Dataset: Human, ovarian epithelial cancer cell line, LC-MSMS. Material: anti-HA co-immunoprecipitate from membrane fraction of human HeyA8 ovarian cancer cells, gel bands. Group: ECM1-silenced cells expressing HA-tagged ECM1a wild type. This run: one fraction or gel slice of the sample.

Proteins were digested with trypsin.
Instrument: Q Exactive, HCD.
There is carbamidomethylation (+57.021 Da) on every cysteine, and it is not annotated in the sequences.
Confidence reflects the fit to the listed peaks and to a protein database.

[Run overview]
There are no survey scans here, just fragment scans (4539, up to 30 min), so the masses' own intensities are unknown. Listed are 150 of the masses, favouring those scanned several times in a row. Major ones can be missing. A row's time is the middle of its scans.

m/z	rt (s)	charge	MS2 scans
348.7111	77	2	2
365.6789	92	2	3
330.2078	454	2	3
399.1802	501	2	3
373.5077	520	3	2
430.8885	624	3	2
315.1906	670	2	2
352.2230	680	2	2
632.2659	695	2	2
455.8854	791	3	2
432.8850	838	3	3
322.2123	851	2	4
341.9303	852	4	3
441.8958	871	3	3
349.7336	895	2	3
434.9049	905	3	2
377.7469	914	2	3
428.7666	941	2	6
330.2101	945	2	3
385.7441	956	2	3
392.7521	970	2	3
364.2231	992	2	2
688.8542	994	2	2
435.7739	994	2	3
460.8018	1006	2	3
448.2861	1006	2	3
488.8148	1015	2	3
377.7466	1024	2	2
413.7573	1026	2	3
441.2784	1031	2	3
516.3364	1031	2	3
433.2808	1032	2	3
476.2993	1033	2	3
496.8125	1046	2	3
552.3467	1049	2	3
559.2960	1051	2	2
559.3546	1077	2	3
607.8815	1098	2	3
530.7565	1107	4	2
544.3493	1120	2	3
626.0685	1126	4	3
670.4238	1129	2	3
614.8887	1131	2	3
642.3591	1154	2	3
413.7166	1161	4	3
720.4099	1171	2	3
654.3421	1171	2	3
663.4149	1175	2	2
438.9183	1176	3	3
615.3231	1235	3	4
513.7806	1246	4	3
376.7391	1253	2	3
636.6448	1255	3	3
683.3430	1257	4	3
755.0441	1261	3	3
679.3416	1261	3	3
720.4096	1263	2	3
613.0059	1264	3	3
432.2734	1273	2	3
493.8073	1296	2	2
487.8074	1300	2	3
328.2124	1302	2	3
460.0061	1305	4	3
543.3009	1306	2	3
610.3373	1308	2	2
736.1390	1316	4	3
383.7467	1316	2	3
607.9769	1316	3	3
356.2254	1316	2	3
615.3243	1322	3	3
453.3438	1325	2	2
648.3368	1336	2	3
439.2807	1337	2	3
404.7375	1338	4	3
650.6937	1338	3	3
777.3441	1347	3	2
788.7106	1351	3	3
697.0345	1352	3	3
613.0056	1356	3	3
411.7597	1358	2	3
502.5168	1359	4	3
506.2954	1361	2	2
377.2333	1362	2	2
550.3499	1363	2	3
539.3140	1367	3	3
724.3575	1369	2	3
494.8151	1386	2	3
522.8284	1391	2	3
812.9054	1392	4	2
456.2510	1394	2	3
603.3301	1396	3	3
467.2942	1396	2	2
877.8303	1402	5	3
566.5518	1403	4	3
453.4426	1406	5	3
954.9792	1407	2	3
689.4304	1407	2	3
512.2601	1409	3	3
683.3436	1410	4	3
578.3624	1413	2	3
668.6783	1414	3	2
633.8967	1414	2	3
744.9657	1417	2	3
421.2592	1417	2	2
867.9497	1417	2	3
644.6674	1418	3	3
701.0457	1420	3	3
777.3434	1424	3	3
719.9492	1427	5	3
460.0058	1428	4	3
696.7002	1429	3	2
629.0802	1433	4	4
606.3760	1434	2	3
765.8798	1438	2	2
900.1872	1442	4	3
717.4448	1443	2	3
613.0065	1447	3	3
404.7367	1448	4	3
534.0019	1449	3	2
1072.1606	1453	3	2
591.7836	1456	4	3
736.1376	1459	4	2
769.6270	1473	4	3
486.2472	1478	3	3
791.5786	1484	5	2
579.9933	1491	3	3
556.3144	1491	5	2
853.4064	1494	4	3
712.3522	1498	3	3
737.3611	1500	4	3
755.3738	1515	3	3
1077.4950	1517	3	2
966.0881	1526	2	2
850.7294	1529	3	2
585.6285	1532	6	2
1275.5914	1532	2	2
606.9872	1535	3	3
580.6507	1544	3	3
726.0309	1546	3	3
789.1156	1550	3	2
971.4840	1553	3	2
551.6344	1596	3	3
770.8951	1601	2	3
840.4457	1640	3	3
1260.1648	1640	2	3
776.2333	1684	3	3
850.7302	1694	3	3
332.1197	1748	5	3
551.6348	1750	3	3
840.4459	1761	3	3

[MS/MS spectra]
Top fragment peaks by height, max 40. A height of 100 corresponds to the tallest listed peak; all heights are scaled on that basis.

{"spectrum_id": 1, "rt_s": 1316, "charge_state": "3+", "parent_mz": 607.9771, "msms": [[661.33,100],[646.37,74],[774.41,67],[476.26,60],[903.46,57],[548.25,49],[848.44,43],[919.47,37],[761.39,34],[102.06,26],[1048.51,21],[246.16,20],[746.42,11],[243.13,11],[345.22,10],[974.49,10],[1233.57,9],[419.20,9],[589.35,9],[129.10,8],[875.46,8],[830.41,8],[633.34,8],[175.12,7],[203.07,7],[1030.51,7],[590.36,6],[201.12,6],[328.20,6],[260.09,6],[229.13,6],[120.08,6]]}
Fragment matches:
mz,ion
175.12,y1 +R
246.16,y2 +A
345.22,y3 +V
476.26,y4 +M
589.35,y5 +I
646.37,y6 +G
761.39,y7 +D
848.44,y8 +S
919.47,y9 +A
1048.51,y10 +E
419.20,b3 +RFD
548.25,b4 +E
661.33,b5 +I
774.41,b6 +L
903.46,b7 +E
974.49,b8 +A
1233.57,b11 +SDG
229.13,y2-NH3
328.20,y3-NH3
830.41,y8-H2O
1030.51,y10-H2O
633.34,a5
746.42,a6
875.46,a7
203.07,internal SD
243.13,internal EI
260.09,internal SDG
102.06,imm. E
120.08,imm. F
Rank 1: RFDEILEASDGIMVAR
How sure: 99%
Source protein: Pyruvate kinase PKM (PKM, P14618)

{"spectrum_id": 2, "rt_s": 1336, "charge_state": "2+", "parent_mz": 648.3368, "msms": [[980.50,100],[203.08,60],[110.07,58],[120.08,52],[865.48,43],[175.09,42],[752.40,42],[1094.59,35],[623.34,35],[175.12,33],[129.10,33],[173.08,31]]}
Fragment matches:
mz,ion
175.12,y1 +R
623.34,y5
752.40,y6 +E
865.48,y7 +I
980.50,y8 +D
203.08,b2 +MA
175.09,a2
Rank 1: MALDIEIATYR
How sure: 99%
Source protein: Vimentin (VIM, P08670) (or a close relative)

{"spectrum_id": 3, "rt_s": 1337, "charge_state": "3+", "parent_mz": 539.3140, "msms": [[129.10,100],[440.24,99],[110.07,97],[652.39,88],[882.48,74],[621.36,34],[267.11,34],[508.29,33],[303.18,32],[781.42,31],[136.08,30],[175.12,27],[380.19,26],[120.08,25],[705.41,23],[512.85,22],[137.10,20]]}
Fragment matches:
mz,ion
175.12,y1 +R
303.18,y2 +Q
440.24,y3 +H
652.39,y5 +LV
781.42,y6 +E
882.48,y7 +T
508.29,b4
621.36,b5 +L
267.11,internal EH
380.19,internal LEH
110.07,imm. H
Rank 1: KLEHLITELVHQR
How sure: 99%
Source protein: Cytoplasmic dynein 1 heavy chain 1 (DYNC1H1, Q14204)

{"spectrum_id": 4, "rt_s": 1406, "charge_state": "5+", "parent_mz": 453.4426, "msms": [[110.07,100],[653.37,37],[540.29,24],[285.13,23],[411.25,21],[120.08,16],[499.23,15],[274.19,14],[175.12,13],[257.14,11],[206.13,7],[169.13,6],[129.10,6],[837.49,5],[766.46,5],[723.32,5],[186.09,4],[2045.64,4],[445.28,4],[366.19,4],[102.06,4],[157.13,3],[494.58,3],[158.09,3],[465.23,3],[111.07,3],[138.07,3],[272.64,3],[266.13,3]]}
Fragment matches:
mz,ion
175.12,y1 +R
274.19,y2 +V
411.25,y3 +H
206.13,y3(2+)
540.29,y4 +E
653.37,y5 +I
766.46,y6 +I
837.49,y7 +A
285.13,b2 +HF
499.23,b4 +VD
723.32,b6 +SH
158.09,y1-NH3
366.19,b3-H2O
257.14,a2
186.09,internal NA
102.06,imm. E
110.07,imm. H
120.08,imm. F
Rank 1: HFVDSHHQKPVNAIIEHVR
How sure: 99%
Source protein: Staphylococcal nuclease domain-containing protein 1 (SND1, Q7KZF4)

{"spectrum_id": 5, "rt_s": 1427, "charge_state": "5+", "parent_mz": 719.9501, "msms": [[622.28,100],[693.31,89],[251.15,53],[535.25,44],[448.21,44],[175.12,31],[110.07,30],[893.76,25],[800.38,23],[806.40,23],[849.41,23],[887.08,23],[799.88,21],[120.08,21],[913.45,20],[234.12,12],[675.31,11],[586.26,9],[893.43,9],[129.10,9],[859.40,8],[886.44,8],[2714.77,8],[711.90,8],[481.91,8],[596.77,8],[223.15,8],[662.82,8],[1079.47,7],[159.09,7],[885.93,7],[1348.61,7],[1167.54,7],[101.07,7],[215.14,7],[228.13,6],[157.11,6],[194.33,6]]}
Fragment matches:
mz,ion
175.12,y1 +R
448.21,y4 +GTD
535.25,y5 +S
622.28,y6 +S
693.31,y7 +A
806.40,y8 +L
885.93,y16(2+)
251.15,b2 +LH
799.88,b13(2+)
849.41,b14(2+) +V
913.45,b15(2+) +Q
859.40,b21(3+)
157.11,y1-H2O
675.31,y7-H2O
234.12,b4-H2O(2+)
596.77,b10-H2O(2+)
223.15,a2
215.14,internal TI
228.13,internal QV
101.07,imm. Q
110.07,imm. H
120.08,imm. F
159.09,imm. W
800.38,b13(2+) iso1
Rank 1: LHSFESHKDEIFQVQWSPHNETILASSGTDR
How sure: 90%
Source protein: Histone-binding protein RBBP4 (RBBP4, Q09028)

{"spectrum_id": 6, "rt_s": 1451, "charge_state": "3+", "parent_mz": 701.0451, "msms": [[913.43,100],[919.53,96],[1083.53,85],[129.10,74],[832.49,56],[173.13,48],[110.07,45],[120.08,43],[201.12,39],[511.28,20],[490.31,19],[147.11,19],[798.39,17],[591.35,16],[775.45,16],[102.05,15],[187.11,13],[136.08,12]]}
Fragment matches:
mz,ion
147.11,y1 +K
490.31,y4 +VLM
591.35,y5 +T
832.49,y8 +GAL
919.53,y9 +S
511.28,b5
798.39,b8 +SAE
913.43,b9 +D
1083.53,b11 +LG
129.10,y1-H2O
173.13,internal TV-CO
187.11,internal VS
201.12,internal TV
102.05,imm. E
Rank 1: KGEPVSAEDLGVSGALTVLMK
How sure: 90%
Source protein: C-1-tetrahydrofolate synthase, cytoplasmic (MTHFD1, P11586)

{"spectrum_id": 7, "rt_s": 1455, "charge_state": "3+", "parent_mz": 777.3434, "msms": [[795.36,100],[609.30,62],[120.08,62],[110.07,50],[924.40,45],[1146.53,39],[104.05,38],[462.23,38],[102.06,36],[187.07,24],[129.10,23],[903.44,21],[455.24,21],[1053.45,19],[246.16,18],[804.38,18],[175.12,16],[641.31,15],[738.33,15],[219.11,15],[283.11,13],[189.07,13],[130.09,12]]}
Fragment matches:
mz,ion
175.12,y1 +R
246.16,y2 +A
462.23,y4 +SE
609.30,y5 +F
738.33,y6 +E
795.36,y7 +G
924.40,y8 +E
1053.45,y9 +E
219.11,b2 +AF
455.24,b4 +VH
641.31,b5 +W
804.38,b6 +Y
903.44,b7 +V
1146.53,b10 +GEG
187.07,internal GE
189.07,internal GM
102.06,imm. E
104.05,imm. M
110.07,imm. H
120.08,imm. F
Rank 1: AFVHWYVGEGMEEGEFSEAR
How sure: 99%
Source protein: Tubulin alpha-1A chain (TUBA1A, Q71U36) (or a close relative)

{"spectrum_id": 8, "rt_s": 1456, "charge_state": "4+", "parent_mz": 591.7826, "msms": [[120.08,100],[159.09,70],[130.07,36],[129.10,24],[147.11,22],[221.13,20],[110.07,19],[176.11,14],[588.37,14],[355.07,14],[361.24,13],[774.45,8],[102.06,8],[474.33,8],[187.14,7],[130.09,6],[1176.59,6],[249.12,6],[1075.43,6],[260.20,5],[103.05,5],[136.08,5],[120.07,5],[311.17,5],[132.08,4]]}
Fragment matches:
mz,ion
147.11,y1 +K
260.20,y2 +I
361.24,y3 +T
474.33,y4 +L
588.37,y5 +N
774.45,y6 +W
1176.59,y9 +SWE
249.12,b2 +FT
1075.43,b9
129.10,y1-H2O
130.09,y1-NH3
221.13,a2
102.06,imm. E
110.07,imm. H
120.08,imm. F
159.09,imm. W
Rank 1: FTDDDKTDHLSWEWNLTIK
How sure: 99%
Source protein: Rho GDP-dissociation inhibitor 1 (ARHGDIA, P52565)

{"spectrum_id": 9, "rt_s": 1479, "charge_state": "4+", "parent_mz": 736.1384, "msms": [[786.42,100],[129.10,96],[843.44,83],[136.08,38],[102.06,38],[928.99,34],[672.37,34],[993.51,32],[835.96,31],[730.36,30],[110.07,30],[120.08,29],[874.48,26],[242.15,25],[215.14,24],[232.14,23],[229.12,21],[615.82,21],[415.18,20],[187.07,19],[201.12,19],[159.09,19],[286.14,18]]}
Fragment matches:
mz,ion
874.48,y9
615.82,y12(2+) +QID
672.37,y13(2+) +I
786.42,y15(2+) +VE
835.96,y16(2+) +V
928.99,y18(2+) +GE
993.51,y19(2+) +E
730.36,b6
843.44,b7 +I
129.10,y1-H2O
187.07,internal EG
201.12,internal EV-CO
229.12,internal EV
242.15,internal IQ
286.14,internal GEV
415.18,internal EGEV
102.06,imm. E
Rank 1: IKEETEIIEGEVVEIQIDRPATGTGSK
How sure: 90%
Source protein: RuvB-like 2 (RUVBL2, Q9Y230)

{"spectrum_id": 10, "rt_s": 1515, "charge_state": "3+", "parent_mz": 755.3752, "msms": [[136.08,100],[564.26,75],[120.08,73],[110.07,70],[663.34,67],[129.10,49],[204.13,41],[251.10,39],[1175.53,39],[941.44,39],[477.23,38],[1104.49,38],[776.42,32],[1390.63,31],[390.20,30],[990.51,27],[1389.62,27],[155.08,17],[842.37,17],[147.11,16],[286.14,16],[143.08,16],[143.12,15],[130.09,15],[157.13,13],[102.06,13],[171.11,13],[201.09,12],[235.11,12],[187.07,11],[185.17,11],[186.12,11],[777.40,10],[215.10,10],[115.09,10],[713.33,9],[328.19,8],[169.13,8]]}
Fragment matches:
mz,ion
147.11,y1 +K
204.13,y2 +G
390.20,y4 +GE
477.23,y5 +S
564.26,y6 +S
663.34,y7 +V
776.42,y8 +L
990.51,y10 +DV
201.09,b2 +AE
713.33,b6
842.37,b7 +E
941.44,b8 +V
1104.49,b9 +Y
1175.53,b10 +A
1389.62,b12 +VD
129.10,y1-H2O
130.09,y1-NH3
186.12,y2-H2O
143.12,internal AV-CO
171.11,internal AV
187.07,internal GE
215.10,internal VD
235.11,internal YA
286.14,internal AVD
328.19,internal DVL
102.06,imm. E
110.07,imm. H
120.08,imm. F
136.08,imm. Y
1390.63,b12 iso1
Rank 1: AEFEVHEVYAVDVLVSSGEGK
How sure: 99%
Source protein: Proliferation-associated protein 2G4 (PA2G4, Q9UQ80)

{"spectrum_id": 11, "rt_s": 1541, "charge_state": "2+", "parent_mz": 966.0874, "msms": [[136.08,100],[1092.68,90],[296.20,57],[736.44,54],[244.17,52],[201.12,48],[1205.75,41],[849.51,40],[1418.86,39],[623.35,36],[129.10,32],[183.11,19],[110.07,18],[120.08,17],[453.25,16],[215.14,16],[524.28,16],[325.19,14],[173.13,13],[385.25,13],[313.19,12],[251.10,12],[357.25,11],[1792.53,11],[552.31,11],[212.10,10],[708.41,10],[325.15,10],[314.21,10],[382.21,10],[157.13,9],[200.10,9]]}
Fragment matches:
mz,ion
244.17,y2 +PK
357.25,y3 +L
1092.68,y10
1205.75,y11 +L
1418.86,y14 +GGV
201.12,b2 +VT
314.21,b3 +I
385.25,b4 +A
129.10,y1-H2O
183.11,b2-H2O
296.20,b3-H2O
552.31,b6-H2O
708.41,b8-H2O
173.13,a2
200.10,internal AQ
212.10,internal PN
215.14,internal TI
313.19,internal IAQ
325.19,internal LPN
453.25,internal PNIQ
524.28,internal PNIQA
623.35,internal PNIQAV
Rank 1: VTIAQGGVLPNIQAVLLPK
How sure: 90%
Source protein: Histone H2A type 1-A (H2AC1, Q96QV6) (or a close relative)

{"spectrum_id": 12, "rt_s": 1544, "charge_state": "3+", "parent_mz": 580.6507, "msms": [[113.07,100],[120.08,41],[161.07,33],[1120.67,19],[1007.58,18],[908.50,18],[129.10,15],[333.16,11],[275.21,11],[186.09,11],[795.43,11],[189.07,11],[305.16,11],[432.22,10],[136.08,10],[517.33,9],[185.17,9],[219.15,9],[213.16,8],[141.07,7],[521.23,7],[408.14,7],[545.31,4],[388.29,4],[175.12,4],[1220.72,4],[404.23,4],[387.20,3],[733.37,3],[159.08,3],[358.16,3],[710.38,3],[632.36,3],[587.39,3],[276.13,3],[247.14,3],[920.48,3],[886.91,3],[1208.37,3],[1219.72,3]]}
Fragment matches:
mz,ion
275.21,y2 +KK
388.29,y3 +I
517.33,y4 +E
632.36,y5 +D
795.43,y6 +Y
908.50,y7 +L
1007.58,y8 +V
1120.67,y9 +L
1219.72,y10 +V
189.07,b2 +GM
521.23,b6
733.37,b8 +VL
129.10,y1-H2O
161.07,a2
185.17,internal VL-CO
186.09,internal GGA
213.16,internal VL
219.15,internal FV-CO
247.14,internal FV
276.13,internal GAF
333.16,internal GGAF
358.16,internal DEI
408.14,internal YDE
120.08,imm. F
136.08,imm. Y
1220.72,y10 iso1
Rank 1: GMGGAFVLVLYDEIKK
How sure: 50%
Also possible: GMGGAFVLVLYDELKK (50%)
Leucine and isoleucine cannot be told apart here.
Source protein: ADP/ATP translocase 2 (SLC25A5, P05141) (or a close relative)

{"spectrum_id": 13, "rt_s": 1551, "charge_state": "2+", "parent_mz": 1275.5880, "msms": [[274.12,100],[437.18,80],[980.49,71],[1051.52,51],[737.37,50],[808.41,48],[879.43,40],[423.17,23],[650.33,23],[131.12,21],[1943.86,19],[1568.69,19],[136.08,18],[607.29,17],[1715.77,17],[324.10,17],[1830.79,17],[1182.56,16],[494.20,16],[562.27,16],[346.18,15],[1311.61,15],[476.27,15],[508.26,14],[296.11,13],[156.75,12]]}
Fragment matches:
mz,ion
476.27,y4
650.33,y6 +SS
737.37,y7 +S
808.41,y8 +A
879.43,y9 +A
980.49,y10 +T
1051.52,y11 +A
1182.56,y12 +M
1311.61,y13 +E
1568.69,y15 +EQ
1715.77,y16 +F
1830.79,y17 +D
1943.86,y18 +L
274.12,b2 +LC
437.18,b3 +Y
607.29,b5 +VA
296.11,internal CY-CO
324.10,internal CY
423.17,internal CYV
494.20,internal CYVA
136.08,imm. Y
Rank 1: LCYVALDFEQEMATAASSSSLEK
How sure: 99%
Source protein: Actin, cytoplasmic 2 (ACTG1, P63261) (or a close relative)

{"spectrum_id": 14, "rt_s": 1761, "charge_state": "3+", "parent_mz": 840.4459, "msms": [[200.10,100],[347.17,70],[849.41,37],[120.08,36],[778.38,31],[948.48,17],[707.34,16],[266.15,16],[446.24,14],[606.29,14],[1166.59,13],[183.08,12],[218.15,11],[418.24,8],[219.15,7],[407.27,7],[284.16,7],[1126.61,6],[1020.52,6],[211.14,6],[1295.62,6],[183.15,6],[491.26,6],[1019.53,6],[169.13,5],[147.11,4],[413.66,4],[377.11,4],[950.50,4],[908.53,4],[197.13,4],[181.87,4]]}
Fragment matches:
mz,ion
147.11,y1 +K
218.15,y2 +A
491.26,y4 +CI
606.29,y5 +D
707.34,y6 +T
778.38,y7 +A
849.41,y8 +A
948.48,y9 +V
1019.53,y10 +A
1166.59,y11 +F
200.10,b2 +AQ
347.17,b3 +F
446.24,b4 +V
183.08,b2-NH3
418.24,a4
169.13,internal VP-CO
183.15,internal PL-CO
197.13,internal VP
211.14,internal PL
266.15,internal PVS-H2O
284.16,internal PVS
407.27,internal VPLP
120.08,imm. F
1020.52,y10 iso1
Rank 1: AQFVPLPVSVSVEFAVAATDCIAK
How sure: 99%
Source protein: Alpha-2-HS-glycoprotein (AHSG, P12763, Bos taurus), a common contaminant

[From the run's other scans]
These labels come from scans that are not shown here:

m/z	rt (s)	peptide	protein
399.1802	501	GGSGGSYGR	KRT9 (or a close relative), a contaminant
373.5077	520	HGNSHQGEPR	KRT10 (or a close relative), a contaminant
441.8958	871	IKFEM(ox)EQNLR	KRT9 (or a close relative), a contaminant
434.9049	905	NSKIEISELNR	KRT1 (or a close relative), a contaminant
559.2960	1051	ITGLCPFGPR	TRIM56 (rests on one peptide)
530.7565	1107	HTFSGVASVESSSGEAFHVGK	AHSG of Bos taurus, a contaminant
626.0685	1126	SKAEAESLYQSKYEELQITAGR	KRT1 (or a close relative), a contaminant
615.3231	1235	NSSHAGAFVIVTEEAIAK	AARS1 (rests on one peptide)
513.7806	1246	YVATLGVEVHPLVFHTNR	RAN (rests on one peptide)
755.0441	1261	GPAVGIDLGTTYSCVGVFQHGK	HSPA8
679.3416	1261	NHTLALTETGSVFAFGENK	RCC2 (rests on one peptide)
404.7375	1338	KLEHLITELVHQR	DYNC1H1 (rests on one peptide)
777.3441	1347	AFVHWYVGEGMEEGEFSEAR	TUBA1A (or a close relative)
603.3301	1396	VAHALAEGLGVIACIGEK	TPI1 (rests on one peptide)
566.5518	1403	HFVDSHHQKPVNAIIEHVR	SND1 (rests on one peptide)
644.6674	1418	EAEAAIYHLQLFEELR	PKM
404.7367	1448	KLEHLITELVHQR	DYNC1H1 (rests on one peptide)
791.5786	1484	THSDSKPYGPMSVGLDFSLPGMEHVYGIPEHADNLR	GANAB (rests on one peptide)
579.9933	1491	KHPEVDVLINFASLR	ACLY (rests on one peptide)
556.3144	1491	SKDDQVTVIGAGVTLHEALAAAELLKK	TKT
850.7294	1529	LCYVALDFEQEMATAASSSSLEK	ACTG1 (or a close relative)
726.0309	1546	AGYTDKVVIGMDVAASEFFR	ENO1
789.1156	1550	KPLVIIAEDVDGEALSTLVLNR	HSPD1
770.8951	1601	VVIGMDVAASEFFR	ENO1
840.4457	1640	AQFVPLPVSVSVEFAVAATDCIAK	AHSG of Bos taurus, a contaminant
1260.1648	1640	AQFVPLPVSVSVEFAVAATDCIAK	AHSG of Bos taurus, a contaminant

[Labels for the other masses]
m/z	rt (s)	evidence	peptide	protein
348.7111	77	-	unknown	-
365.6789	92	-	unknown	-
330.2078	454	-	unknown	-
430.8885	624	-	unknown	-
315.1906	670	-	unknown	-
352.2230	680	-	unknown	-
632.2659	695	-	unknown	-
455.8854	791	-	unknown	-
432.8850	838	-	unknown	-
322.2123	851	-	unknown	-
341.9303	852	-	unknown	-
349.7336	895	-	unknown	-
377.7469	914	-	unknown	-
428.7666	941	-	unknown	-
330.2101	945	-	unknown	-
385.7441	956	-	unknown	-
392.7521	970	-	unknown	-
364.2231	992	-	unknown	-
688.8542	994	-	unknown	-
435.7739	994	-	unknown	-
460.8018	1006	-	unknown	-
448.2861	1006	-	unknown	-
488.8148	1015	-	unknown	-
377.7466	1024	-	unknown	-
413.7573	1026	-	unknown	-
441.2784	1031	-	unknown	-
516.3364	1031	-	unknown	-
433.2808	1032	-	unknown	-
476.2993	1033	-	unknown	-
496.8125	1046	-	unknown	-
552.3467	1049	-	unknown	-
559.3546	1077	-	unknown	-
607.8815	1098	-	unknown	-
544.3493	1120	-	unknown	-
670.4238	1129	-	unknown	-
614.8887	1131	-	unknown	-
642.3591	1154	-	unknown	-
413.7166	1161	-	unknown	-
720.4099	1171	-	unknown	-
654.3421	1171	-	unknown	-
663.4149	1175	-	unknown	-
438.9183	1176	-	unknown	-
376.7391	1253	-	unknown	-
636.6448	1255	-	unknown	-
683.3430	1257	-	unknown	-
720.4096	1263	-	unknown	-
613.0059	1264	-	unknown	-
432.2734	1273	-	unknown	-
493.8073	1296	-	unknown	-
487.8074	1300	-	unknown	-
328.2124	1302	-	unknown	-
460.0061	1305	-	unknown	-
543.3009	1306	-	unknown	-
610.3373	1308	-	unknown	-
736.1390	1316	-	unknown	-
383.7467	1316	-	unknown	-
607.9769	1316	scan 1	RFDEILEASDGIMVAR	PKM
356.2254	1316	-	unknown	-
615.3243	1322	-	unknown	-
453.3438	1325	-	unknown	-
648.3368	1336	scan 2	MALDIEIATYR	VIM (or a close relative)
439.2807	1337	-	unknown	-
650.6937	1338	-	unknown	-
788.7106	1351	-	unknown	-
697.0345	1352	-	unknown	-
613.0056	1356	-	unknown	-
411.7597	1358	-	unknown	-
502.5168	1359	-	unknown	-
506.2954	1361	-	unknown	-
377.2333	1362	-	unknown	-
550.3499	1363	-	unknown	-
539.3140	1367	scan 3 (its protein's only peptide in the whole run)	KLEHLITELVHQR	DYNC1H1 (rests on one peptide)
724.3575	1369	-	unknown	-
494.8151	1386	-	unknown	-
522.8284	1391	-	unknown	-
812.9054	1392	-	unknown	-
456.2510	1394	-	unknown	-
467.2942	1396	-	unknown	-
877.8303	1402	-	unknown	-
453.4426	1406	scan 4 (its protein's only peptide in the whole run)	HFVDSHHQKPVNAIIEHVR	SND1 (rests on one peptide)
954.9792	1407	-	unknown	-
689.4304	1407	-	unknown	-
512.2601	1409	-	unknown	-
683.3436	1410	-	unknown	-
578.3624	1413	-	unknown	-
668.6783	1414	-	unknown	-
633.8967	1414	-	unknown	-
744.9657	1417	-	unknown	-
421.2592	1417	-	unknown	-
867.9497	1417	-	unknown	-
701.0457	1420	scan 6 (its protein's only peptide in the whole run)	KGEPVSAEDLGVSGALTVLMK	MTHFD1 (rests on one peptide)
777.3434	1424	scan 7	AFVHWYVGEGMEEGEFSEAR	TUBA1A (or a close relative)
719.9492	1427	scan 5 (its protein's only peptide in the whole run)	LHSFESHKDEIFQVQWSPHNETILASSGTDR	RBBP4 (rests on one peptide)
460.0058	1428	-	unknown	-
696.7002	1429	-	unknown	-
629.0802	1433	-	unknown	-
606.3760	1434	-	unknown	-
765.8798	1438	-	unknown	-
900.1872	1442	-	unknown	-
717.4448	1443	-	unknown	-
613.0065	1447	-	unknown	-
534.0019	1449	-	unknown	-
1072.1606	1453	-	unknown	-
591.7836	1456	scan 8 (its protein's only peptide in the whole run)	FTDDDKTDHLSWEWNLTIK	ARHGDIA (rests on one peptide)
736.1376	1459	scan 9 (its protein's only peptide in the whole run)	IKEETEIIEGEVVEIQIDRPATGTGSK	RUVBL2 (rests on one peptide)
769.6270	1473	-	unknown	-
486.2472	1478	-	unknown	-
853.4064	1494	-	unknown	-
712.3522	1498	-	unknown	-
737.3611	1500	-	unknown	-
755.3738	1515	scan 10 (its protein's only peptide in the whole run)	AEFEVHEVYAVDVLVSSGEGK	PA2G4 (rests on one peptide)
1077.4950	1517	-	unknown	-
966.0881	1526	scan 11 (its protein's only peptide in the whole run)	VTIAQGGVLPNIQAVLLPK	H2AC1 (or a close relative) (rests on one peptide)
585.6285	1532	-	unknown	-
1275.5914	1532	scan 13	LCYVALDFEQEMATAASSSSLEK	ACTG1 (or a close relative)
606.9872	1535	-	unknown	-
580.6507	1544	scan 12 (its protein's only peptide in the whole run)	GMGGAFVLVLYDEIKK (I or L uncertain)	SLC25A5 (or a close relative) (rests on one peptide)
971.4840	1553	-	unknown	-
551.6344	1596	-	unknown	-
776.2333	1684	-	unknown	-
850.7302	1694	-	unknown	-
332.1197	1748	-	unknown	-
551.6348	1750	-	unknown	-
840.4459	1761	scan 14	AQFVPLPVSVSVEFAVAATDCIAK	AHSG of Bos taurus, a contaminant

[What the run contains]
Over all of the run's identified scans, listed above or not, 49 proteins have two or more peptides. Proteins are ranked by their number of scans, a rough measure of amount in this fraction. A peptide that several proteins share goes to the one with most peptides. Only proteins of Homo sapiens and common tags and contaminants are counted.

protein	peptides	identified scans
Keratin, type II cytoskeletal 1 (KRT1, P04264), a common contaminant	47	74
Heat shock protein HSP 90-beta (HSP90AB1, P08238)	4	43
Keratin, type I cytoskeletal 9 (KRT9, P35527), a common contaminant	27	42
Alpha-2-HS-glycoprotein (AHSG, P12763, Bos taurus), a common contaminant	4	35
Hornerin (HRNR, Q86YZ3), a common contaminant	21	31
Albumin (ALB, P02769, Bos taurus), a common contaminant	11	30
Keratin, type II cytoskeletal 2 epidermal (KRT2, P35908), a common contaminant	20	25
Endoplasmic reticulum chaperone BiP (HSPA5, P11021)	21	23
Keratin, type I cytoskeletal 10 (KRT10, P13645), a common contaminant	17	21
Trypsin (P00761, Sus scrofa), a common contaminant	9	19
Glyceraldehyde-3-phosphate dehydrogenase (GAPDH, P04406)	8	19
Keratin, type II cytoskeletal 5 (KRT5, P13647), a common contaminant	14	17
Keratin, type I cytoskeletal 14 (KRT14, P02533), a common contaminant	15	16
Desmoplakin (DSP, P15924)	14	14
60 kDa heat shock protein, mitochondrial (HSPD1, P10809)	6	13
Tubulin alpha-1A chain (TUBA1A, Q71U36) (or a close relative)	3	12
Alpha-enolase (ENO1, P06733)	6	10
Actin, cytoplasmic 2 (ACTG1, P63261) (or a close relative)	5	8
Transketolase (TKT, P29401)	4	8
Elongation factor 2 (EEF2, P13639)	3	8
Extracellular matrix protein 1 (ECM1, Q16610)	7	7
Keratin, type I cytoskeletal 16 (KRT16, P08779), a common contaminant	7	7
Heterogeneous nuclear ribonucleoprotein A1 (HNRNPA1, P09651) (or a close relative)	2	7
Pyruvate kinase PKM (PKM, P14618)	2	7
Keratin, type II cytoskeletal 6C (KRT6C, P48668) (or a close relative), a common contaminant	6	6
Desmoglein-1 (DSG1, Q02413), a common contaminant	6	6
Dermcidin (DCD, P81605), a common contaminant	5	6
Vimentin (VIM, P08670)	2	6
Nucleophosmin (NPM1, P06748)	2	6
Junction plakoglobin (JUP, P14923)	5	5
T-complex protein 1 subunit beta (CCT2, P78371)	4	5
Heat shock cognate 71 kDa protein (HSPA8, P11142)	4	5
Cystatin-A (CSTA, P01040)	4	4
Alpha-2-macroglobulin (A2M, Q7SIH1, Bos taurus), a common contaminant	3	4
ATP-dependent RNA helicase A (DHX9, Q08211)	3	3
Moesin (MSN, P26038)	3	3
X-ray repair cross-complementing protein 5 (XRCC5, P13010)	3	3
Ubiquitin-like modifier-activating enzyme 1 (UBA1, P22314)	3	3
Arginase-1 (ARG1, P05089)	3	3
Prohibitin 1 (PHB1, P35232)	2	3
Tubulin beta-4B chain (TUBB4B, P68371) (or a close relative)	2	2
Protein-glutamine gamma-glutamyltransferase E (TGM3, Q08188)	2	2
Trifunctional enzyme subunit alpha, mitochondrial (HADHA, P40939)	2	2
Heterogeneous nuclear ribonucleoproteins C1/C2 (HNRNPC, P07910)	2	2
Protein disulfide-isomerase A4 (PDIA4, P13667)	2	2
Peroxiredoxin-1 (PRDX1, Q06830) (or a close relative)	2	2
Thioredoxin (TXN, P10599)	2	2
Caspase-14 (CASP14, P31944), a common contaminant	2	2
Clathrin heavy chain 1 (CLTC, Q00610)	2	2